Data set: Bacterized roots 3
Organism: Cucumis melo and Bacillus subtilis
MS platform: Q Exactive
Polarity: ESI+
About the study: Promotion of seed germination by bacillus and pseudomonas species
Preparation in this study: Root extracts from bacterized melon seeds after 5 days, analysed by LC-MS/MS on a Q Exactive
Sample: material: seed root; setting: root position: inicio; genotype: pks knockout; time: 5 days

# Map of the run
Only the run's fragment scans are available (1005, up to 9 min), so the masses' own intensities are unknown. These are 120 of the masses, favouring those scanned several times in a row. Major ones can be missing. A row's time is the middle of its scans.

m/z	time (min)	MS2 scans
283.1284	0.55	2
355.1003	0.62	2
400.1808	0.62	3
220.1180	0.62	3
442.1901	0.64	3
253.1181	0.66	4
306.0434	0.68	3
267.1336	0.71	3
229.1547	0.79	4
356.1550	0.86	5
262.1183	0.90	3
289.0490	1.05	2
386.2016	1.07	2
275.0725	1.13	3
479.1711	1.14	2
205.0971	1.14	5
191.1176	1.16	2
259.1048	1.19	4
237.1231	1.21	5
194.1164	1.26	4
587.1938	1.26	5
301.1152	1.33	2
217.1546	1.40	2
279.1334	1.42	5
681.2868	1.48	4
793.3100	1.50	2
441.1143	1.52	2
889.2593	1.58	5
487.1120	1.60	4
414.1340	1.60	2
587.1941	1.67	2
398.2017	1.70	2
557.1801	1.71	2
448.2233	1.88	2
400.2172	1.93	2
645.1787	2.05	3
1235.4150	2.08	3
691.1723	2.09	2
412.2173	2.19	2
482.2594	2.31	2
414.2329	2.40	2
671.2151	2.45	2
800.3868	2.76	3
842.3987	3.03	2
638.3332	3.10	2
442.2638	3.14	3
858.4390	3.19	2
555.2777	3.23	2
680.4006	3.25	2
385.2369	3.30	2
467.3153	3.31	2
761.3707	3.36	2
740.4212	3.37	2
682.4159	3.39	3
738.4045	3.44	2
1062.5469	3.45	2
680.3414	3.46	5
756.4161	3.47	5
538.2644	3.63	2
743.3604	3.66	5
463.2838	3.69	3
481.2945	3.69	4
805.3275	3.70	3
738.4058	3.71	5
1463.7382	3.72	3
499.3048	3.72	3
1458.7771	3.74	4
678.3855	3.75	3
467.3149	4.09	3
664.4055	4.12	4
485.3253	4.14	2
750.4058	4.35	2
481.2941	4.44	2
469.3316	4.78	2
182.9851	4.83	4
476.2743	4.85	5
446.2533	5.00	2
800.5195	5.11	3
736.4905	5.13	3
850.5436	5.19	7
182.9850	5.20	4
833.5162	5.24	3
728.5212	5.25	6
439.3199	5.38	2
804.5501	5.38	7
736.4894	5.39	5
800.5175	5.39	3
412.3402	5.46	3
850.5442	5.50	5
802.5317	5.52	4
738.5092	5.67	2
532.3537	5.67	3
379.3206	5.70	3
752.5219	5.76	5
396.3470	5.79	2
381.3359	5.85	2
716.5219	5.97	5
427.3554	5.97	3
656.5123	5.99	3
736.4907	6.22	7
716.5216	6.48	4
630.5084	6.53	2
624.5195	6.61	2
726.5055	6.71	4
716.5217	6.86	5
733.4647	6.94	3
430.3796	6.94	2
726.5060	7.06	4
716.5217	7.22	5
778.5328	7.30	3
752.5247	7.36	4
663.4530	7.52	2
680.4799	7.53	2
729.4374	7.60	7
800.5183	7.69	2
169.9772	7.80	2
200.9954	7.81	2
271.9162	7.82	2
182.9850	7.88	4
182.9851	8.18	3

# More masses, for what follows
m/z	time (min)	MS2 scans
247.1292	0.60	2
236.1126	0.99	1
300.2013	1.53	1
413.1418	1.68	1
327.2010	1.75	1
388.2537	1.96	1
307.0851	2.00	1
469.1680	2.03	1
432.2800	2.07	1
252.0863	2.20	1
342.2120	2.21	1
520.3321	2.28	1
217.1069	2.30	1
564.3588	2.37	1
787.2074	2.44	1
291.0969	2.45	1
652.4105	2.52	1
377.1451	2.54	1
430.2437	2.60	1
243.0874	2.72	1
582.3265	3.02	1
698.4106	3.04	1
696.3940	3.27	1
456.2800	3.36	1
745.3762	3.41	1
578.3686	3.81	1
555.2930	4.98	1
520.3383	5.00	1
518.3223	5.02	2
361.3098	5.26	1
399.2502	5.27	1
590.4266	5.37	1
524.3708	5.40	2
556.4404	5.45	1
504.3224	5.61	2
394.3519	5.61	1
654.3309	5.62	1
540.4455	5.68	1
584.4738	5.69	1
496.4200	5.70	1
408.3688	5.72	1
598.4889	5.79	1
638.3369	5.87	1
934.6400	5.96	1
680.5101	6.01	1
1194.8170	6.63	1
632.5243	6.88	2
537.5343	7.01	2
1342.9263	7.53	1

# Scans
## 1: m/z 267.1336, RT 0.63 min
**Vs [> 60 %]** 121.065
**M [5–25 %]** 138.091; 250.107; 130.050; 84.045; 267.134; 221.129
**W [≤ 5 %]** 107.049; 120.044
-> Likely gamma-glutamyltyramine, NC(CCC(=O)NCCc1ccc(O)cc1)C(=O)O (C13H18N2O4, [M+H]+). Estimated probability 0.72.
Candidates for C13H18N2O4 [M+H]+, with the chance of each: gamma-glutamyltyramine, NC(CCC(=O)NCCc1ccc(O)cc1)C(=O)O (72%) | NC(=O)CCC(NCCc1ccc(O)cc1)C(=O)O (3%) | other (25%)
Peak formulas, by exact mass: 84.045 = C4H6NO+ (loss of C9H13NO3) | 121.065 = C8H9O+ (loss of C5H10N2O3) | 130.050 = C5H8NO3+ (loss of C8H11NO) | 138.091 = C8H12NO+ (loss of C5H7NO3) | 221.129 = C12H17N2O2+ (loss of CH2O2) | 250.107 = C13H16NO4+ (loss of NH3) | 267.134 = precursor

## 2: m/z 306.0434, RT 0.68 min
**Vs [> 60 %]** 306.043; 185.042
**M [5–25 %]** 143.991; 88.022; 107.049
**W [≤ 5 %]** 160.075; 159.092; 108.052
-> Likely CN(C)C(=S)SC1OC(CO)C(O)C(O)C1O (C9H17NO5S2, [M+Na]+). Estimated probability 0.75.
Candidates for C9H17NO5S2 [M+Na]+, with the chance of each: CN(C)C(=S)SC1OC(CO)C(O)C(O)C1O (75%) | other (25%)
Peak formulas, by exact mass: 88.022 = C3H6NS+ | 107.049 = C7H7O+ | 143.991 = C3H7NNaS2+ (loss of C6H10O5) | 306.043 = precursor

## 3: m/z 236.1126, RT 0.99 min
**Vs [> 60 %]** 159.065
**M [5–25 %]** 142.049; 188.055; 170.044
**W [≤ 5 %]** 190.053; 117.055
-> Best structure, with high confidence: triacetin, CC(=O)OCC(COC(C)=O)OC(C)=O (C9H14O6, [M+NH4]+). Estimated probability 0.96. Class: Glycerolipids.
Candidates for C9H14O6 [M+NH4]+, with the chance of each: triacetin, CC(=O)OCC(COC(C)=O)OC(C)=O (96%) | other (4%)
Peak formulas, by exact mass: 159.065 = C7H11O4+ (loss of C2H7NO2) | 170.044 = C7H8NO4+ | 188.055 = C7H10NO5+

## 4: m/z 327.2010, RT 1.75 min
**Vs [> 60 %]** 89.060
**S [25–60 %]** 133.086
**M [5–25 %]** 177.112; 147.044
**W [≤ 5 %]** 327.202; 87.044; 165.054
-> Best structure, with high confidence: heptaethylene glycol, OCCOCCOCCOCCOCCOCCOCCO (C14H30O8, [M+H]+). Estimated probability 0.97. Class: Organooxygen compounds.
Candidates for C14H30O8 [M+H]+, with the chance of each: heptaethylene glycol, OCCOCCOCCOCCOCCOCCOCCO (97%) | other (3%)
Peak formulas, by exact mass: 89.060 = C4H9O2+ | 133.086 = C6H13O3+ (loss of C8H18O5) | 147.044 = C9H7O2+ | 177.112 = C8H17O4+ (loss of C6H14O4) | 327.202 = precursor

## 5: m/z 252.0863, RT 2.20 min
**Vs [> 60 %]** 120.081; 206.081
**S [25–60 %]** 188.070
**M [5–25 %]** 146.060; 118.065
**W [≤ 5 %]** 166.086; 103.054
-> Likely n-carboxyacetyl-d-phenylalanine, O=C(O)CC(=O)NC(Cc1ccccc1)C(=O)O (C12H13NO5, [M+H]+). Estimated probability 0.75. Class: Carboxylic acids and derivatives.
Candidates for C12H13NO5 [M+H]+, with the chance of each: n-carboxyacetyl-d-phenylalanine, O=C(O)CC(=O)NC(Cc1ccccc1)C(=O)O (75%) | other (25%)
Peak formulas, by exact mass: 118.065 = C8H8N+ (loss of C4H6O5) | 120.081 = C8H10N+ phenylalanine immonium | 146.060 = C9H8NO+ (loss of C3H6O4) | 188.070 = C11H10NO2+ (loss of CH2O2 + H2O) | 206.081 = C11H12NO3+ (loss of CH2O2)

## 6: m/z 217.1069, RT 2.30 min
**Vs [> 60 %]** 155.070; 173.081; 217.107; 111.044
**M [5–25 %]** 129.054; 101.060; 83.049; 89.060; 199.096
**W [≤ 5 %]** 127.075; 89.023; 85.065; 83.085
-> Tentatively Lactone G (AA-DEG), O=C1CCCCC(=O)OCCOCCO1 (C10H16O5, [M+H]+). Estimated probability 0.63.
Candidates for C10H16O5 [M+H]+, with the chance of each: Lactone G (AA-DEG), O=C1CCCCC(=O)OCCOCCO1 (63%) | other (37%)
Peak formulas, by exact mass: 83.049 = C5H7O+ (loss of C5H10O4) | 89.060 = C4H9O2+ (loss of C6H8O3) | 101.060 = C5H9O2+ (loss of C5H8O3) | 111.044 = C6H7O2+ (loss of C4H10O3) | 127.075 = C7H11O2+ (loss of C3H6O3) | 129.054 = C6H9O3+ (loss of C4H8O2) | 155.070 = C8H11O3+ (loss of C2H6O2) | 173.081 = C8H13O4+ (loss of C2H4O) | 199.096 = C10H15O4+ (loss of H2O) | 217.107 = precursor

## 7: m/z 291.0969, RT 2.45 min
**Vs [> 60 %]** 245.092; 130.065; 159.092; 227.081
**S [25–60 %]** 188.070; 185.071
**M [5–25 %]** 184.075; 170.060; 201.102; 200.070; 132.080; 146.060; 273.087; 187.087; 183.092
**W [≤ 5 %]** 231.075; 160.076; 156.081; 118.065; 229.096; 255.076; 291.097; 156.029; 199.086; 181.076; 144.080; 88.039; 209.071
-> Tentatively Malonyltryptophan, O=C(O)CC(=O)NC(Cc1c[nH]c2ccccc12)C(=O)O (C14H14N2O5, [M+H]+). Estimated probability 0.68. Class: Carboxylic acids and derivatives.
Candidates for C14H14N2O5 [M+H]+, with the chance of each: Malonyltryptophan, O=C(O)CC(=O)NC(Cc1c[nH]c2ccccc12)C(=O)O (68%) | other (32%)
Peak formulas, by exact mass: 130.065 = C9H8N+ (loss of C5H7NO5) | 132.080 = C9H10N+ (loss of C5H5NO5) | 146.060 = C9H8NO+ (loss of C5H7NO4) | 159.092 = C10H11N2+ (loss of C4H4O5) | 160.076 = C10H10NO+ (loss of C4H5NO4) | 170.060 = C11H8NO+ (loss of C3H7NO4) | 183.092 = C12H11N2+ (loss of C2H4O5) | 184.075 = C12H10NO+ (loss of C2H5NO4) | 185.071 = C11H9N2O+ (loss of C3H6O4) | 187.087 = C11H11N2O+ (loss of C3H4O4) | 188.070 = C11H10NO2+ (loss of C3H5NO3) | 200.070 = C12H10NO2+ (loss of C2H5NO3) | 201.102 = C12H13N2O+ (loss of C2H2O4) | 227.081 = C13H11N2O2+ (loss of CH2O2 + H2O) | 231.075 = C12H11N2O3+ (loss of C2H4O2) | 245.092 = C13H13N2O3+ (loss of CH2O2) | 273.087 = C14H13N2O4+ (loss of H2O) | 291.097 = precursor

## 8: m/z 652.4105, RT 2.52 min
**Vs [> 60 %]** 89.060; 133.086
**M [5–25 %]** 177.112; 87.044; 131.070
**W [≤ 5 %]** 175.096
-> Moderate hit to HO-PEG14-OH, OCCOCCOCCOCCOCCOCCOCCOCCOCCOCCOCCOCCOCCOCCO; C28H58O15 as [M+NH4]+. The formula is firmer than the structure.
Peak formulas, by exact mass: 87.044 = C4H7O2+ | 89.060 = C4H9O2+ | 131.070 = C6H11O3+ | 133.086 = C6H13O3+ | 175.096 = C8H15O4+ | 177.112 = C8H17O4+

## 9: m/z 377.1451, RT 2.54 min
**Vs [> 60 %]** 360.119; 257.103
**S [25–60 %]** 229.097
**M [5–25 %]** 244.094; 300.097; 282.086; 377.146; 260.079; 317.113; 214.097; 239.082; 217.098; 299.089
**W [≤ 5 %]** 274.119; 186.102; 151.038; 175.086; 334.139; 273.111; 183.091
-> Likely Riboflavin, Cc1cc2nc3c(=O)[nH]c(=O)nc-3n(CC(O)C(O)C(O)CO)c2cc1C (C17H20N4O6, [M+H]+). Estimated probability 0.83. Class: Pteridines and derivatives.
Candidates for C17H20N4O6 [M+H]+, with the chance of each: Riboflavin, Cc1cc2nc3c(=O)[nH]c(=O)nc-3n(CC(O)C(O)C(O)CO)c2cc1C (83%) | other (17%)
Peak formulas, by exact mass: 186.102 = C11H12N3+ (loss of C6H9NO6) | 214.097 = C12H12N3O+ (loss of C5H9NO5) | 217.098 = C12H13N2O2+ (loss of C5H8N2O4) | 229.097 = C13H13N2O2+ (loss of C4H8N2O4) | 239.082 = C14H11N2O2+ (loss of C3H10N2O4) | 257.103 = C13H13N4O2+ (loss of C4H8O4) | 260.079 = C13H12N2O4+• | 274.119 = C14H16N3O3+ (loss of C3H5NO3) | 282.086 = C15H12N3O3+ | 300.097 = C15H14N3O4+ (loss of C2H7NO2) | 317.113 = C16H17N2O5+ (loss of CH4N2O) | 360.119 = C17H18N3O6+ (loss of NH3) | 377.146 = precursor

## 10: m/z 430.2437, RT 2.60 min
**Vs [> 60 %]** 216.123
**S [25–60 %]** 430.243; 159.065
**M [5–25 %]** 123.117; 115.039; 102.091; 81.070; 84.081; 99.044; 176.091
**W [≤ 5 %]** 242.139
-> Likely COC(=O)CCC(=O)OCCN1C(C)(C)CC(OC(=O)CCC(=O)OC)CC1(C)C (C21H35NO8, [M+H]+). Estimated probability 0.78. Class: Carboxylic acids and derivatives.
Candidates for C21H35NO8 [M+H]+, with the chance of each: COC(=O)CCC(=O)OCCN1C(C)(C)CC(OC(=O)CCC(=O)OC)CC1(C)C (78%) | other (22%)
Peak formulas, by exact mass: 81.070 = C6H9+ | 84.081 = C5H10N+ tetrahydropyridinium (piperidine type) | 99.044 = C5H7O2+ | 102.091 = C5H12NO+ | 115.039 = C5H7O3+ | 123.117 = C9H15+ | 159.065 = C7H11O4+ | 176.091 = C7H14NO4+ | 216.123 = C10H18NO4+ | 242.139 = C12H20NO4+ (loss of C9H16O4) | 430.243 = precursor

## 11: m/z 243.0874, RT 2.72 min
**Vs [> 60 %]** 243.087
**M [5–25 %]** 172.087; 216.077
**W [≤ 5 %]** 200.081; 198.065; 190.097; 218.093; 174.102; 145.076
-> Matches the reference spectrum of lumichrome. Formula C12H10N4O2, ion [M+H]+, structure Cc1cc2nc3nc(O)nc(O)c3nc2cc1C.
Peak formulas, by exact mass: 172.087 = C10H10N3+ (loss of C2HNO2) | 198.065 = C11H8N3O+ (loss of CH3NO) | 200.081 = C11H10N3O+ (loss of HNCO) | 216.077 = C11H10N3O2+ (loss of HCN) | 243.087 = precursor

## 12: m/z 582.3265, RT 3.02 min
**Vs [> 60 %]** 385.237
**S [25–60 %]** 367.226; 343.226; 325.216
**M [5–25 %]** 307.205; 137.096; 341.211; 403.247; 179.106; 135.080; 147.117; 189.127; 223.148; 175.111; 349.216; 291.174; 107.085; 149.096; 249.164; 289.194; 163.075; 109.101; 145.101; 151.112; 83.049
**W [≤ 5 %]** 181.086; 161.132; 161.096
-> [M+NH4]+ of C30H44O10; a weak lead is CC(=O)C1C(O)CC2(C)C3CC=C4C(CC(OC5OC(CO)C(O)C(O)C5O)C(=O)C4(C)C)C3(C)C(=O)CC12C or something close to it. Estimated probability 0.51. Class: Steroids and steroid derivatives.
Candidates for C30H44O10 [M+NH4]+, with the chance of each: CC(=O)C1C(O)CC2(C)C3CC=C4C(CC(OC5OC(CO)C(O)C(O)C5O)C(=O)C4(C)C)C3(C)C(=O)CC12C (39%) | other (61%)
Peak formulas, by exact mass: 83.049 = C5H7O+ | 107.085 = C8H11+ | 109.101 = C8H13+ | 135.080 = C9H11O+ | 137.096 = C9H13O+ | 145.101 = C11H13+ | 147.117 = C11H15+ | 149.096 = C10H13O+ | 151.112 = C10H15O+ | 161.096 = C11H13O+ | 161.132 = C12H17+ | 163.075 = C10H11O2+ | 175.111 = C12H15O+ | 179.106 = C11H15O2+ | 181.086 = C10H13O3+ | 189.127 = C13H17O+ | 223.148 = C17H19+ | 249.164 = C19H21+ | 289.194 = C22H25+ | 291.174 = C21H23O+ | 307.205 = C22H27O+ | 325.216 = C22H29O2+ | 341.211 = C22H29O3+ | 343.226 = C22H31O3+ | 385.237 = C24H33O4+ (loss of C6H15NO6) | 403.247 = C24H35O5+ (loss of C6H13NO5)

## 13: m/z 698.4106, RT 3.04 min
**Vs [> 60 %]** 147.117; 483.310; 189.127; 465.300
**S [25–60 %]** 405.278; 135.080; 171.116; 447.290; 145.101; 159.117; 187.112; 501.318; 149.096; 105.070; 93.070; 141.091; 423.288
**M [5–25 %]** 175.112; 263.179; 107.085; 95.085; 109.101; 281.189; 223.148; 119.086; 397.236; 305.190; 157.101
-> [M+NH4]+ of C36H56O12; a weak lead is CC(C)(O)CCC(=O)C(C)(O)C1C(O)CC2(C)C3CC=C4C(CC(OC5OC(CO)C(O)C(O)C5O)C(=O)C4(C)C)C3(C)C(=O)CC12C or something close to it. Estimated probability 0.51.
Candidates for C36H56O12 [M+NH4]+, with the chance of each: CC(C)(O)CCC(=O)C(C)(O)C1C(O)CC2(C)C3CC=C4C(CC(OC5OC(CO)C(O)C(O)C5O)C(=O)C4(C)C)C3(C)C(=O)CC12C (12%) | CC1(C)C(=O)C(OC2OC(CO)C(O)C(O)C2O)CC2C1=CCC1C2(C)C(=O)CC2(C)C(C3(C)OC(C(C)(C)O)CC3O)C(O)CC12C (3%) | other (85%)
Peak formulas, by exact mass: 93.070 = C7H9+ | 95.085 = C7H11+ | 105.070 = C8H9+ | 107.085 = C8H11+ | 109.101 = C8H13+ | 119.086 = C9H11+ | 135.080 = C9H11O+ | 141.091 = C8H13O2+ | 145.101 = C11H13+ | 147.117 = C11H15+ | 149.096 = C10H13O+ | 157.101 = C12H13+ | 159.117 = C12H15+ | 171.116 = C13H15+ | 175.112 = C12H15O+ | 187.112 = C13H15O+ | 189.127 = C13H17O+ | 223.148 = C17H19+ | 263.179 = C20H23+ | 281.189 = C20H25O+ | 305.190 = C22H25O+ | 501.318 = C30H45O6+ (loss of C6H15NO6)

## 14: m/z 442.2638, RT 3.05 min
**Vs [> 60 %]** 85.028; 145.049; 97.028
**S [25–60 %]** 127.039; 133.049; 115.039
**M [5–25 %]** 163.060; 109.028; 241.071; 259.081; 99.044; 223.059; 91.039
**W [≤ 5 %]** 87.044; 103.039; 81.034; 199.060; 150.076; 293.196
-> Neutral formula C19H36O10 ([M+NH4]+); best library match 2-octoxy-6-[[(2S,3R,4S,5R)-3,4,5-trihydroxyoxan-2-yl]oxymethyl]oxane-3,4,5-triol, SMILES CCCCCCCCOC1OC(COC2OCC(O)C(O)C2O)C(O)C(O)C1O. A positional isomer or stereoisomer could give the same spectrum.
Peak formulas, by exact mass: 85.028 = C4H5O2+ | 87.044 = C4H7O2+ | 91.039 = C3H7O3+ | 97.028 = C5H5O2+ | 99.044 = C5H7O2+ | 103.039 = C4H7O3+ | 109.028 = C6H5O2+ | 115.039 = C5H7O3+ | 127.039 = C6H7O3+ | 133.049 = C5H9O4+ | 145.049 = C6H9O4+ | 150.076 = C5H12NO4+ | 163.060 = C6H11O5+ | 199.060 = C9H11O5+ | 223.059 = C11H11O5+ | 241.071 = C11H13O6+ | 293.196 = C14H29O6+ (loss of C5H11NO4)

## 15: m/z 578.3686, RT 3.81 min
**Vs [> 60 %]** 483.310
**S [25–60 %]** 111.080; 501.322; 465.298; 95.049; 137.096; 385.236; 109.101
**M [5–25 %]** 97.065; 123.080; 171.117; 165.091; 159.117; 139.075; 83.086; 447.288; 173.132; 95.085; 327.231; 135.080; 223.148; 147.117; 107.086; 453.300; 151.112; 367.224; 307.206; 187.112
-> Tentative: Cucurbitacin q1 (C32H48O8, [M+NH4]+), CC(=O)OC(C)(C)C=CC(=O)C(C)(O)C1C(O)CC2(C)C3CC=C4C(CC(O)C(O)C4(C)C)C3(C)C(=O)CC12C, or a close isomer.
Peak formulas, by exact mass: 95.049 = C6H7O+ | 95.085 = C7H11+ | 97.065 = C6H9O+ | 107.086 = C8H11+ | 109.101 = C8H13+ | 111.080 = C7H11O+ | 123.080 = C8H11O+ | 135.080 = C9H11O+ | 137.096 = C9H13O+ | 139.075 = C8H11O2+ | 151.112 = C10H15O+ | 159.117 = C12H15+ | 171.117 = C13H15+ | 173.132 = C13H17+ | 327.231 = C22H31O2+ | 447.288 = C30H39O3+ | 465.298 = C30H41O4+ | 483.310 = C30H43O5+ | 501.322 = C30H45O6+ (loss of C2H7NO2)

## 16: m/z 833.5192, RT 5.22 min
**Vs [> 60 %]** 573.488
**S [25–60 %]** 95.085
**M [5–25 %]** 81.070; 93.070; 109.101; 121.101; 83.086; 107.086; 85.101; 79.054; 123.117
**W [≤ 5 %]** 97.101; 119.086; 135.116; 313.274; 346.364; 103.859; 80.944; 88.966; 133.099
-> Tentatively the lipid PI 34:3 (C43H77O13P, [M+H]+). Estimated probability 0.52.
Peak formulas, by exact mass: 79.054 = C6H7+ | 81.070 = C6H9+ | 83.086 = C6H11+ | 85.101 = C6H13+ | 93.070 = C7H9+ | 95.085 = C7H11+ | 97.101 = C7H13+ | 107.086 = C8H11+ | 109.101 = C8H13+ | 119.086 = C9H11+ | 121.101 = C9H13+ | 123.117 = C9H15+ | 135.116 = C10H15+ | 573.488 = C37H65O4+

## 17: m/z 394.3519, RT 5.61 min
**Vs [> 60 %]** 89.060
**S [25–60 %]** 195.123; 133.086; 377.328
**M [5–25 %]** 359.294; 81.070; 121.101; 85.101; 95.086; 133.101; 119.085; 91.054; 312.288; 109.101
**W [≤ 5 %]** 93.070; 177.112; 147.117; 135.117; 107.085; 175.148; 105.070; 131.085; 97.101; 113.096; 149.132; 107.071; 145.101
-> [M+NH4]+ of C21H44O5; a weak lead is 2-[2-[2-(2-tridecoxyethoxy)ethoxy]ethoxy]ethanol, CCCCCCCCCCCCCOCCOCCOCCOCCO or something close to it. A better scan would help confirm this. Estimated probability 0.58.
Peak formulas, by exact mass: 81.070 = C6H9+ | 85.101 = C6H13+ | 91.054 = C7H7+ | 93.070 = C7H9+ | 95.086 = C7H11+ | 107.085 = C8H11+ | 109.101 = C8H13+ | 119.085 = C9H11+ | 121.101 = C9H13+ | 133.101 = C10H13+ | 135.117 = C10H15+ | 147.117 = C11H15+ | 175.148 = C13H19+ | 195.123 = C8H19O5+ (loss of C13H29N) | 312.288 = C19H38NO2+

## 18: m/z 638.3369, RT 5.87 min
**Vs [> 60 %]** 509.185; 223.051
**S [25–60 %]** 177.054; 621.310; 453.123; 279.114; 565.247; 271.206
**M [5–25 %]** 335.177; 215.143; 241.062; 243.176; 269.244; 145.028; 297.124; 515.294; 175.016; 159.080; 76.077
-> Tentatively CC(C)(C)c1ccc(OP2OCC3(CO2)COP(=O)(Oc2ccc(C(C)(C)C)cc2C(C)(C)C)OC3)c(C(C)(C)C)c1 (C33H50O7P2, [M+NH4]+). Estimated probability 0.52.
Candidates for C33H50O7P2 [M+NH4]+, with the chance of each: CC(C)(C)c1ccc(OP2OCC3(CO2)COP(=O)(Oc2ccc(C(C)(C)C)cc2C(C)(C)C)OC3)c(C(C)(C)C)c1 (52%) | other (48%)
Peak formulas, by exact mass: 145.028 = C9H5O2+ | 159.080 = C11H11O+ | 175.016 = C6H8O4P+ | 177.054 = C10H9O3+ | 215.143 = C15H19O+ | 223.051 = C11H12O3P+ | 241.062 = C11H14O4P+ | 271.206 = C19H27O+ | 279.114 = C15H20O3P+ | 297.124 = C15H22O4P+ | 453.123 = C21H27O7P2+ (loss of C12H27N) | 509.185 = C25H35O7P2+ (loss of C8H19N) | 565.247 = C29H43O7P2+ (loss of C4H11N) | 621.310 = C33H51O7P2+ (loss of NH3)

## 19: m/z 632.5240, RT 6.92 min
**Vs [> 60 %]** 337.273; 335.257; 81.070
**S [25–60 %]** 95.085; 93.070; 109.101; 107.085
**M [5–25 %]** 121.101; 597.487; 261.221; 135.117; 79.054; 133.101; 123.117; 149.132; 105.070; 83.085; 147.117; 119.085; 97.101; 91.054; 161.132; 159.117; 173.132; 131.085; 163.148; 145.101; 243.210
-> [M+NH4]+ of DG 18:2_18:3, C39H66O5 (rule-based lipid annotation).
Peak formulas, by exact mass: 79.054 = C6H7+ | 81.070 = C6H9+ | 83.085 = C6H11+ | 91.054 = C7H7+ | 93.070 = C7H9+ | 95.085 = C7H11+ | 97.101 = C7H13+ | 105.070 = C8H9+ | 107.085 = C8H11+ | 109.101 = C8H13+ | 119.085 = C9H11+ | 121.101 = C9H13+ | 123.117 = C9H15+ | 131.085 = C10H11+ | 133.101 = C10H13+ | 135.117 = C10H15+ | 145.101 = C11H13+ | 147.117 = C11H15+ | 149.132 = C11H17+ | 159.117 = C12H15+ | 161.132 = C12H17+ | 163.148 = C12H19+ | 173.132 = C13H17+ | 243.210 = C18H27+ | 261.221 = C18H29O+ | 335.257 = C21H35O3+ | 337.273 = C21H37O3+ | 597.487 = C39H65O4+ (loss of H2O + NH3)

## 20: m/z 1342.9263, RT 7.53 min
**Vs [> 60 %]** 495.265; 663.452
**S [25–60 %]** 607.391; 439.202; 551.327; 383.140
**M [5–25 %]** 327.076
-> Tentatively Tris(2,4-di-tert-butylphenyl)phosphate, CC(C)(C)c1ccc(OP(=O)(Oc2ccc(C(C)(C)C)cc2C(C)(C)C)Oc2ccc(C(C)(C)C)cc2C(C)(C)C)c(C(C)(C)C)c1 (C42H63O4P, [2M+NH4]+). Another ion of the same compound would help confirm this. Estimated probability 0.63.
Peak formulas, by exact mass: 383.140 = C22H24O4P+

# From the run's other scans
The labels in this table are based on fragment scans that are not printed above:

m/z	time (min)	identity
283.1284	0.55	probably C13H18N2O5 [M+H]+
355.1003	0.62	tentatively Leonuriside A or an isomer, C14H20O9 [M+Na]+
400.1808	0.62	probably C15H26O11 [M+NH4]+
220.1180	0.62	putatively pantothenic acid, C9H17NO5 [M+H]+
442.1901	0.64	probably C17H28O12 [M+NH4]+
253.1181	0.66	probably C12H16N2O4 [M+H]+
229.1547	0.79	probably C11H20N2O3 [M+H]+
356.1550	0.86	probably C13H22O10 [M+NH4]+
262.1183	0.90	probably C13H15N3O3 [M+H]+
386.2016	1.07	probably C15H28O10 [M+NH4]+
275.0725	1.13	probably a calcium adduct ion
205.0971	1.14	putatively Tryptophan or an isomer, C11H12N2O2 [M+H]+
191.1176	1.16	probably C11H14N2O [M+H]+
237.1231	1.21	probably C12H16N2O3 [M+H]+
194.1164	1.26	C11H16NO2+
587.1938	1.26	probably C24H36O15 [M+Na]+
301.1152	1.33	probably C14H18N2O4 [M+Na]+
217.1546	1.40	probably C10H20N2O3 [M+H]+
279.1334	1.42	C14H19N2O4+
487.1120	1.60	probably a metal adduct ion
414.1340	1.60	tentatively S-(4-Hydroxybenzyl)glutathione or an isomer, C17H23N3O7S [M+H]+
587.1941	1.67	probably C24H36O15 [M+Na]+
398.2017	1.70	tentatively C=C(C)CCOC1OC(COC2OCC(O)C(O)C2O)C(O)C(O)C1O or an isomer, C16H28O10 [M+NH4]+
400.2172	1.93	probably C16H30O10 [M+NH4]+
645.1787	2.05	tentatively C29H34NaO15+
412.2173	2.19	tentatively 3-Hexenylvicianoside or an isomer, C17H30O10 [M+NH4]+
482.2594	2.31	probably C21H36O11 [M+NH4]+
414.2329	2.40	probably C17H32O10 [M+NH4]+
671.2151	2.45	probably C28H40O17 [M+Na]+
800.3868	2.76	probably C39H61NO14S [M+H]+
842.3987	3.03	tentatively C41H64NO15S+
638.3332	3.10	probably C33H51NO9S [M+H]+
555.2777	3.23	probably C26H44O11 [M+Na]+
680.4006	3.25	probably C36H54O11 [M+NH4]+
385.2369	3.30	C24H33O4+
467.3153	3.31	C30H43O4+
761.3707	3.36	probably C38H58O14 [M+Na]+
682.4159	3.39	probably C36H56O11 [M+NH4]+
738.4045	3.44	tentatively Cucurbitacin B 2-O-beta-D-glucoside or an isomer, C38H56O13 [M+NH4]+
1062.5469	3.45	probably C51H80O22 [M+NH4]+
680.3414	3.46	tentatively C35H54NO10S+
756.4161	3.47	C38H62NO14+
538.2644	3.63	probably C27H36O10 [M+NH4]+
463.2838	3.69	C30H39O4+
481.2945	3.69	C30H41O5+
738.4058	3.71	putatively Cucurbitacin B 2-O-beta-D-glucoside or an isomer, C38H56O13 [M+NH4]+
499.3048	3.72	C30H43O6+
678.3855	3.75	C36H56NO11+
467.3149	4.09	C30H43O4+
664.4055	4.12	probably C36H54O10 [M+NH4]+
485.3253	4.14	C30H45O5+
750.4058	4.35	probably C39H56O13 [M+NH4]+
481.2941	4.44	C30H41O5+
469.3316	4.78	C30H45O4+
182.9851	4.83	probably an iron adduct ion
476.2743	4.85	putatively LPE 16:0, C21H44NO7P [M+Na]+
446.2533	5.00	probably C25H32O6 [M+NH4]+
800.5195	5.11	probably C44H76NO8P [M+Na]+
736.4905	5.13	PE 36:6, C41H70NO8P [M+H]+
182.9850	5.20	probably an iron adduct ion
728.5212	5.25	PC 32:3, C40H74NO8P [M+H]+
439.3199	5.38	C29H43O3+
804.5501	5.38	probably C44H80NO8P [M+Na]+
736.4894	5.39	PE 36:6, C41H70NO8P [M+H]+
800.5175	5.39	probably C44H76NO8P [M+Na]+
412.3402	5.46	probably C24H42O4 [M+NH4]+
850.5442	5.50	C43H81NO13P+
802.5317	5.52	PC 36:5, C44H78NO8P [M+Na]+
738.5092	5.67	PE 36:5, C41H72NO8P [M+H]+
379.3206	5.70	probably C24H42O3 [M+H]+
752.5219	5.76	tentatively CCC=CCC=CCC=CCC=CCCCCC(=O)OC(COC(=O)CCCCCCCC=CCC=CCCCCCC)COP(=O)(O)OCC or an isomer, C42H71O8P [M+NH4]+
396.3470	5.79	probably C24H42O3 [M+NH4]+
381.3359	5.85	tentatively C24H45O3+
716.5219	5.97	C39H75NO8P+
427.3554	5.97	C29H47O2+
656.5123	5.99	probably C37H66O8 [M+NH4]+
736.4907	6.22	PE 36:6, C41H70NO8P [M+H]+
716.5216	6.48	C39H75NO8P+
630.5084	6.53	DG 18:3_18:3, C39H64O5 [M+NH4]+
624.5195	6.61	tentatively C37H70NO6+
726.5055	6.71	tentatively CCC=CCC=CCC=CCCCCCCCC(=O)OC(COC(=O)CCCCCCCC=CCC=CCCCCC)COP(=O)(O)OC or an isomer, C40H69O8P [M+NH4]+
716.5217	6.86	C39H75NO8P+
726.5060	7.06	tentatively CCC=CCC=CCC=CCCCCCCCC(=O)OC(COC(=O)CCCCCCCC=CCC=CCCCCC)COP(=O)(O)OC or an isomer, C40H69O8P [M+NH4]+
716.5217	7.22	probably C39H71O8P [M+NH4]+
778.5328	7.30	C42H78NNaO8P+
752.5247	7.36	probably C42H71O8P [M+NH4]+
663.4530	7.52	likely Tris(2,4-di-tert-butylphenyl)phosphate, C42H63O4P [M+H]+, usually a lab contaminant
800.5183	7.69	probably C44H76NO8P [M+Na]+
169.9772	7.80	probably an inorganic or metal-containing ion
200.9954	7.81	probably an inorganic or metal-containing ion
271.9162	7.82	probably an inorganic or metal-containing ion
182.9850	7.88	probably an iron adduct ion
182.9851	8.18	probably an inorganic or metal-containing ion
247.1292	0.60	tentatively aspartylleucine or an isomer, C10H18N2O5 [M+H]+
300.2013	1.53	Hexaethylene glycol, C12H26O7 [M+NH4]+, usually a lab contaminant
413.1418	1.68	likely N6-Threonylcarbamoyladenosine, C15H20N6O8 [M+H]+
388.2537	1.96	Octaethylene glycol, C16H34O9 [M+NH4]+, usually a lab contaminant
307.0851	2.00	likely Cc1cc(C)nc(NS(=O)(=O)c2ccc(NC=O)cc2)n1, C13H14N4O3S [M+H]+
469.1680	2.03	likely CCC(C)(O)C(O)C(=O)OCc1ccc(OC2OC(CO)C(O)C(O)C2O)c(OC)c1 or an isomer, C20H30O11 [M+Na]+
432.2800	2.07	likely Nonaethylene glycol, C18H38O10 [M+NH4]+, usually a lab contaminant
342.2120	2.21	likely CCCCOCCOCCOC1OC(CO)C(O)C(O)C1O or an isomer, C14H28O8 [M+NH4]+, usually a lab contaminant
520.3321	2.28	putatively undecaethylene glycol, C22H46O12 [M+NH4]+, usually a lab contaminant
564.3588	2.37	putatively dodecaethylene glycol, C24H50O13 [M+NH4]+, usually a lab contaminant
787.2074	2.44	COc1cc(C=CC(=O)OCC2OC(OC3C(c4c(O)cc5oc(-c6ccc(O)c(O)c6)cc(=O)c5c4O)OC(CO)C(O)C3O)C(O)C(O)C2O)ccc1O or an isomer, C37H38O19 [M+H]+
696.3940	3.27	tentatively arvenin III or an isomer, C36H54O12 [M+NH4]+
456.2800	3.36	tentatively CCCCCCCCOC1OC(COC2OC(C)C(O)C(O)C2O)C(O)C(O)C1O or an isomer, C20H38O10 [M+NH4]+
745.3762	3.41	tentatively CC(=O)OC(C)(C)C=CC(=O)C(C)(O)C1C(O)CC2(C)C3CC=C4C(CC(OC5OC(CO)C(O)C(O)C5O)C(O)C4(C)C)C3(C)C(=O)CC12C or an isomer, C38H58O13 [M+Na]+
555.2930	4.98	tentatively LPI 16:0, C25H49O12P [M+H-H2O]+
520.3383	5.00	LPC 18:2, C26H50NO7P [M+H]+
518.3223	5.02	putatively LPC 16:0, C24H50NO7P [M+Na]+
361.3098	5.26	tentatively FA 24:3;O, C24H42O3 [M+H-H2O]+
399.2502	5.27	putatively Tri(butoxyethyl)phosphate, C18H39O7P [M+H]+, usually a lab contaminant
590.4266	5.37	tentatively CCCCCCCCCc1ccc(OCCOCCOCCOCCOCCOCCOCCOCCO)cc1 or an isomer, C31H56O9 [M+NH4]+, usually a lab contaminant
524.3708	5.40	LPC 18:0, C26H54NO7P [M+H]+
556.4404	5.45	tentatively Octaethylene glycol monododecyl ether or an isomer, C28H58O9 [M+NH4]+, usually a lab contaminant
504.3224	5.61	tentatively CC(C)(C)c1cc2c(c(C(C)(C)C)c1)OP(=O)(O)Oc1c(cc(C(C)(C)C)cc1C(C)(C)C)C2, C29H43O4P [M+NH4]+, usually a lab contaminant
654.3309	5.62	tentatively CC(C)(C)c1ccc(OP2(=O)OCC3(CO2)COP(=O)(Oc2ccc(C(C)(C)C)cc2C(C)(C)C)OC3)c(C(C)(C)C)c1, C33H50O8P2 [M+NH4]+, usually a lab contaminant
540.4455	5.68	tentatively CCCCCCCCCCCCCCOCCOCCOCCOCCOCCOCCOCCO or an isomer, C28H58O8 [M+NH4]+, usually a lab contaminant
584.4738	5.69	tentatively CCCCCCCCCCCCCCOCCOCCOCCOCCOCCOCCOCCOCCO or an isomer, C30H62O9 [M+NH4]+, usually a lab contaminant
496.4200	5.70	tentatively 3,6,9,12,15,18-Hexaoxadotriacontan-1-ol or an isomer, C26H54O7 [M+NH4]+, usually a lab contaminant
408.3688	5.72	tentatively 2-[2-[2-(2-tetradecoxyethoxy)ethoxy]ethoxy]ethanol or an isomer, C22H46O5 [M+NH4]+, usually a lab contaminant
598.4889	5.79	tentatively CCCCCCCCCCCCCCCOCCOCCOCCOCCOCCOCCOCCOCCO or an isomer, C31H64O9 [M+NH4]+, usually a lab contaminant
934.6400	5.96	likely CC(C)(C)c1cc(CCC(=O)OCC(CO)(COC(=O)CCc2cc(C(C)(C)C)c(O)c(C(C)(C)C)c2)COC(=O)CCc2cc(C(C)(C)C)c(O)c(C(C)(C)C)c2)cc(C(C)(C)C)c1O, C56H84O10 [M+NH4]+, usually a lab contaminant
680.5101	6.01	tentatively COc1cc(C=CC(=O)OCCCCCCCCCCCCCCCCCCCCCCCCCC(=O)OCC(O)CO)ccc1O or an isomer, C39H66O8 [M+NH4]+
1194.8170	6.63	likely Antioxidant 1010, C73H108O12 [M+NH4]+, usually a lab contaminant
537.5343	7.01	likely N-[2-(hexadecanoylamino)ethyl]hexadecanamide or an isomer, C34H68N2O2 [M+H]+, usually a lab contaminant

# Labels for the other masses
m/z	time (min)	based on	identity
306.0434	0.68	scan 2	likely CN(C)C(=S)SC1OC(CO)C(O)C(O)C1O, C9H17NO5S2 [M+Na]+
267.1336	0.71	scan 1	likely gamma-glutamyltyramine, C13H18N2O4 [M+H]+
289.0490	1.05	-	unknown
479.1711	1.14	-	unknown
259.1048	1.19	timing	probably [M+Na]+ of the molecule that gives 237.1231 (C12H16N2O3)
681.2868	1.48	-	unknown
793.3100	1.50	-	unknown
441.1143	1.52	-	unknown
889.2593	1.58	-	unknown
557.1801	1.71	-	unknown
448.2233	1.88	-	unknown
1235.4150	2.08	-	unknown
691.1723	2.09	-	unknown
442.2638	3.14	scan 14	putatively 2-octoxy-6-[[(2S,3R,4S,5R)-3,4,5-trihydroxyoxan-2-yl]oxymethyl]oxane-3,4,5-triol or an isomer, C19H36O10 [M+NH4]+
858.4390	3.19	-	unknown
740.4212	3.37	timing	probably [M+NH4]+ of the molecule that gives 745.3762 (C38H58O13)
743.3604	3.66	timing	probably [M+Na]+ of the molecule that gives 738.4058 (putatively Cucurbitacin B 2-O-beta-D-glucoside or an isomer)
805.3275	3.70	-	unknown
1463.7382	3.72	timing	probably [2M+Na]+ of the molecule that gives 738.4058 (putatively Cucurbitacin B 2-O-beta-D-glucoside or an isomer)
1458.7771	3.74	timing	probably [2M+NH4]+ of the molecule that gives 738.4058 (putatively Cucurbitacin B 2-O-beta-D-glucoside or an isomer)
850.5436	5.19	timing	probably [M+NH4]+ of the molecule that gives 833.5162 (tentatively PI 34:3)
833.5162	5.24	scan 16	tentatively PI 34:3, C43H77O13P [M+H]+
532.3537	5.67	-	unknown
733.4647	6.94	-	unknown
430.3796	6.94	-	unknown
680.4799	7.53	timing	probably [M+NH4]+ of the molecule that gives 663.4530 (likely Tris(2,4-di-tert-butylphenyl)phosphate), usually a lab contaminant
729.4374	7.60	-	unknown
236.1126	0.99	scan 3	triacetin, C9H14O6 [M+NH4]+
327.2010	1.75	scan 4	heptaethylene glycol, C14H30O8 [M+H]+, usually a lab contaminant
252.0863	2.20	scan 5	likely n-carboxyacetyl-d-phenylalanine, C12H13NO5 [M+H]+
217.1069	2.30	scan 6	tentatively Lactone G (AA-DEG), C10H16O5 [M+H]+, usually a lab contaminant
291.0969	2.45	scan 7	tentatively Malonyltryptophan, C14H14N2O5 [M+H]+
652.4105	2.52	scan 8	tentatively HO-PEG14-OH or an isomer, C28H58O15 [M+NH4]+, usually a lab contaminant
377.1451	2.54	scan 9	likely Riboflavin, C17H20N4O6 [M+H]+
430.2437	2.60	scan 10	likely COC(=O)CCC(=O)OCCN1C(C)(C)CC(OC(=O)CCC(=O)OC)CC1(C)C, C21H35NO8 [M+H]+, usually a lab contaminant
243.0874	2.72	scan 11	putatively lumichrome, C12H10N4O2 [M+H]+
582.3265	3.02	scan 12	tentatively CC(=O)C1C(O)CC2(C)C3CC=C4C(CC(OC5OC(CO)C(O)C(O)C5O)C(=O)C4(C)C)C3(C)C(=O)CC12C or an isomer, C30H44O10 [M+NH4]+
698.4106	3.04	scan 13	tentatively CC(C)(O)CCC(=O)C(C)(O)C1C(O)CC2(C)C3CC=C4C(CC(OC5OC(CO)C(O)C(O)C5O)C(=O)C4(C)C)C3(C)C(=O)CC12C or an isomer, C36H56O12 [M+NH4]+
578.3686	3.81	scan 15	tentatively Cucurbitacin q1 or an isomer, C32H48O8 [M+NH4]+
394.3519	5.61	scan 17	tentatively 2-[2-[2-(2-tridecoxyethoxy)ethoxy]ethoxy]ethanol or an isomer, C21H44O5 [M+NH4]+, usually a lab contaminant
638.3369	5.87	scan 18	tentatively CC(C)(C)c1ccc(OP2OCC3(CO2)COP(=O)(Oc2ccc(C(C)(C)C)cc2C(C)(C)C)OC3)c(C(C)(C)C)c1, C33H50O7P2 [M+NH4]+, usually a lab contaminant
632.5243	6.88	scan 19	DG 18:2_18:3, C39H66O5 [M+NH4]+
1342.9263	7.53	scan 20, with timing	probably [2M+NH4]+ of the molecule that gives 663.4530 (likely Tris(2,4-di-tert-butylphenyl)phosphate), usually a lab contaminant

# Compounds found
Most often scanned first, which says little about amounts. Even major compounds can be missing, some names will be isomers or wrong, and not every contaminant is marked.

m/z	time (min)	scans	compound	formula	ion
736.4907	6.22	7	PE 36:6	C41H70NO8P	[M+H]+
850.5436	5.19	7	tentatively PI 34:3	C43H77O13P	probably [M+NH4]+
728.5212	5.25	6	PC 32:3	C40H74NO8P	[M+H]+
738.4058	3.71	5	putatively Cucurbitacin B 2-O-beta-D-glucoside or an isomer	C38H56O13	[M+NH4]+
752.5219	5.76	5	tentatively CCC=CCC=CCC=CCC=CCCCCC(=O)OC(COC(=O)CCCCCCCC=CCC=CCCCCCC)COP(=O)(O)OCC or an isomer	C42H71O8P	[M+NH4]+
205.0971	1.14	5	putatively Tryptophan or an isomer	C11H12N2O2	[M+H]+
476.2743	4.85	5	putatively LPE 16:0	C21H44NO7P	[M+Na]+
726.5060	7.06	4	tentatively CCC=CCC=CCC=CCCCCCCCC(=O)OC(COC(=O)CCCCCCCC=CCC=CCCCCC)COP(=O)(O)OC or an isomer	C40H69O8P	[M+NH4]+
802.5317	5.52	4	PC 36:5	C44H78NO8P	[M+Na]+
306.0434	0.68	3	likely CN(C)C(=S)SC1OC(CO)C(O)C(O)C1O	C9H17NO5S2	[M+Na]+
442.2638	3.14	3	putatively 2-octoxy-6-[[(2S,3R,4S,5R)-3,4,5-trihydroxyoxan-2-yl]oxymethyl]oxane-3,4,5-triol or an isomer	C19H36O10	[M+NH4]+
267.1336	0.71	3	likely gamma-glutamyltyramine	C13H18N2O4	[M+H]+
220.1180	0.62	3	putatively pantothenic acid	C9H17NO5	[M+H]+
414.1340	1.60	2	tentatively S-(4-Hydroxybenzyl)glutathione or an isomer	C17H23N3O7S	[M+H]+
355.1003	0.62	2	tentatively Leonuriside A or an isomer	C14H20O9	[M+Na]+
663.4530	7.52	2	likely Tris(2,4-di-tert-butylphenyl)phosphate, usually a lab contaminant	C42H63O4P	[M+H]+
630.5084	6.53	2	DG 18:3_18:3	C39H64O5	[M+NH4]+
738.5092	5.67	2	PE 36:5	C41H72NO8P	[M+H]+
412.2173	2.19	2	tentatively 3-Hexenylvicianoside or an isomer	C17H30O10	[M+NH4]+
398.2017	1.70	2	tentatively C=C(C)CCOC1OC(COC2OCC(O)C(O)C2O)C(O)C(O)C1O or an isomer	C16H28O10	[M+NH4]+
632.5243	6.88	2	DG 18:2_18:3	C39H66O5	[M+NH4]+
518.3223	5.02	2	putatively LPC 16:0	C24H50NO7P	[M+Na]+
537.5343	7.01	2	likely N-[2-(hexadecanoylamino)ethyl]hexadecanamide or an isomer, usually a lab contaminant	C34H68N2O2	[M+H]+
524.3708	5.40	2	LPC 18:0	C26H54NO7P	[M+H]+
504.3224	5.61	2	tentatively CC(C)(C)c1cc2c(c(C(C)(C)C)c1)OP(=O)(O)Oc1c(cc(C(C)(C)C)cc1C(C)(C)C)C2, usually a lab contaminant	C29H43O4P	[M+NH4]+
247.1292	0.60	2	tentatively aspartylleucine or an isomer	C10H18N2O5	[M+H]+
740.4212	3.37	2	tentatively CC(=O)OC(C)(C)C=CC(=O)C(C)(O)C1C(O)CC2(C)C3CC=C4C(CC(OC5OC(CO)C(O)C(O)C5O)C(O)C4(C)C)C3(C)C(=O)CC12C or an isomer	C38H58O13	probably [M+NH4]+
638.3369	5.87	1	tentatively CC(C)(C)c1ccc(OP2OCC3(CO2)COP(=O)(Oc2ccc(C(C)(C)C)cc2C(C)(C)C)OC3)c(C(C)(C)C)c1, usually a lab contaminant	C33H50O7P2	[M+NH4]+
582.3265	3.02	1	tentatively CC(=O)C1C(O)CC2(C)C3CC=C4C(CC(OC5OC(CO)C(O)C(O)C5O)C(=O)C4(C)C)C3(C)C(=O)CC12C or an isomer	C30H44O10	[M+NH4]+
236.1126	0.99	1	triacetin	C9H14O6	[M+NH4]+
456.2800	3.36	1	tentatively CCCCCCCCOC1OC(COC2OC(C)C(O)C(O)C2O)C(O)C(O)C1O or an isomer	C20H38O10	[M+NH4]+
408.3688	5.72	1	tentatively 2-[2-[2-(2-tetradecoxyethoxy)ethoxy]ethoxy]ethanol or an isomer, usually a lab contaminant	C22H46O5	[M+NH4]+
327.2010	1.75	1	heptaethylene glycol, usually a lab contaminant	C14H30O8	[M+H]+
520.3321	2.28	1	putatively undecaethylene glycol, usually a lab contaminant	C22H46O12	[M+NH4]+
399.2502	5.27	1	putatively Tri(butoxyethyl)phosphate, usually a lab contaminant	C18H39O7P	[M+H]+
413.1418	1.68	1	likely N6-Threonylcarbamoyladenosine	C15H20N6O8	[M+H]+
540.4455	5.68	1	tentatively CCCCCCCCCCCCCCOCCOCCOCCOCCOCCOCCOCCO or an isomer, usually a lab contaminant	C28H58O8	[M+NH4]+
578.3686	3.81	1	tentatively Cucurbitacin q1 or an isomer	C32H48O8	[M+NH4]+
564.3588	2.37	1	putatively dodecaethylene glycol, usually a lab contaminant	C24H50O13	[M+NH4]+
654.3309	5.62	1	tentatively CC(C)(C)c1ccc(OP2(=O)OCC3(CO2)COP(=O)(Oc2ccc(C(C)(C)C)cc2C(C)(C)C)OC3)c(C(C)(C)C)c1, usually a lab contaminant	C33H50O8P2	[M+NH4]+
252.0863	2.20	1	likely n-carboxyacetyl-d-phenylalanine	C12H13NO5	[M+H]+
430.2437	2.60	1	likely COC(=O)CCC(=O)OCCN1C(C)(C)CC(OC(=O)CCC(=O)OC)CC1(C)C, usually a lab contaminant	C21H35NO8	[M+H]+
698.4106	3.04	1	tentatively CC(C)(O)CCC(=O)C(C)(O)C1C(O)CC2(C)C3CC=C4C(CC(OC5OC(CO)C(O)C(O)C5O)C(=O)C4(C)C)C3(C)C(=O)CC12C or an isomer	C36H56O12	[M+NH4]+
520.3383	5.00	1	LPC 18:2	C26H50NO7P	[M+H]+
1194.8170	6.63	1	likely Antioxidant 1010, usually a lab contaminant	C73H108O12	[M+NH4]+
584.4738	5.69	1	tentatively CCCCCCCCCCCCCCOCCOCCOCCOCCOCCOCCOCCOCCO or an isomer, usually a lab contaminant	C30H62O9	[M+NH4]+
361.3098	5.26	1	tentatively FA 24:3;O	C24H42O3	[M+H-H2O]+
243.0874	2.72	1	putatively lumichrome	C12H10N4O2	[M+H]+
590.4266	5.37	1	tentatively CCCCCCCCCc1ccc(OCCOCCOCCOCCOCCOCCOCCOCCO)cc1 or an isomer, usually a lab contaminant	C31H56O9	[M+NH4]+
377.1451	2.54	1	likely Riboflavin	C17H20N4O6	[M+H]+
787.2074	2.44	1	COc1cc(C=CC(=O)OCC2OC(OC3C(c4c(O)cc5oc(-c6ccc(O)c(O)c6)cc(=O)c5c4O)OC(CO)C(O)C3O)C(O)C(O)C2O)ccc1O or an isomer	C37H38O19	[M+H]+
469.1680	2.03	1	likely CCC(C)(O)C(O)C(=O)OCc1ccc(OC2OC(CO)C(O)C(O)C2O)c(OC)c1 or an isomer	C20H30O11	[M+Na]+
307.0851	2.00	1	likely Cc1cc(C)nc(NS(=O)(=O)c2ccc(NC=O)cc2)n1	C13H14N4O3S	[M+H]+
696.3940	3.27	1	tentatively arvenin III or an isomer	C36H54O12	[M+NH4]+
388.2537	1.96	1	Octaethylene glycol, usually a lab contaminant	C16H34O9	[M+NH4]+
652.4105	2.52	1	tentatively HO-PEG14-OH or an isomer, usually a lab contaminant	C28H58O15	[M+NH4]+
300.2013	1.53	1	Hexaethylene glycol, usually a lab contaminant	C12H26O7	[M+NH4]+
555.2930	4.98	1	tentatively LPI 16:0	C25H49O12P	[M+H-H2O]+
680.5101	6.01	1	tentatively COc1cc(C=CC(=O)OCCCCCCCCCCCCCCCCCCCCCCCCCC(=O)OCC(O)CO)ccc1O or an isomer	C39H66O8	[M+NH4]+
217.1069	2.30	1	tentatively Lactone G (AA-DEG), usually a lab contaminant	C10H16O5	[M+H]+
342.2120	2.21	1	likely CCCCOCCOCCOC1OC(CO)C(O)C(O)C1O or an isomer, usually a lab contaminant	C14H28O8	[M+NH4]+
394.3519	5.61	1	tentatively 2-[2-[2-(2-tridecoxyethoxy)ethoxy]ethoxy]ethanol or an isomer, usually a lab contaminant	C21H44O5	[M+NH4]+
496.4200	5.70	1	tentatively 3,6,9,12,15,18-Hexaoxadotriacontan-1-ol or an isomer, usually a lab contaminant	C26H54O7	[M+NH4]+
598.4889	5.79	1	tentatively CCCCCCCCCCCCCCCOCCOCCOCCOCCOCCOCCOCCOCCO or an isomer, usually a lab contaminant	C31H64O9	[M+NH4]+
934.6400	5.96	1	likely CC(C)(C)c1cc(CCC(=O)OCC(CO)(COC(=O)CCc2cc(C(C)(C)C)c(O)c(C(C)(C)C)c2)COC(=O)CCc2cc(C(C)(C)C)c(O)c(C(C)(C)C)c2)cc(C(C)(C)C)c1O, usually a lab contaminant	C56H84O10	[M+NH4]+
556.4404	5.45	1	tentatively Octaethylene glycol monododecyl ether or an isomer, usually a lab contaminant	C28H58O9	[M+NH4]+
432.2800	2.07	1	likely Nonaethylene glycol, usually a lab contaminant	C18H38O10	[M+NH4]+
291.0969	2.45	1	tentatively Malonyltryptophan	C14H14N2O5	[M+H]+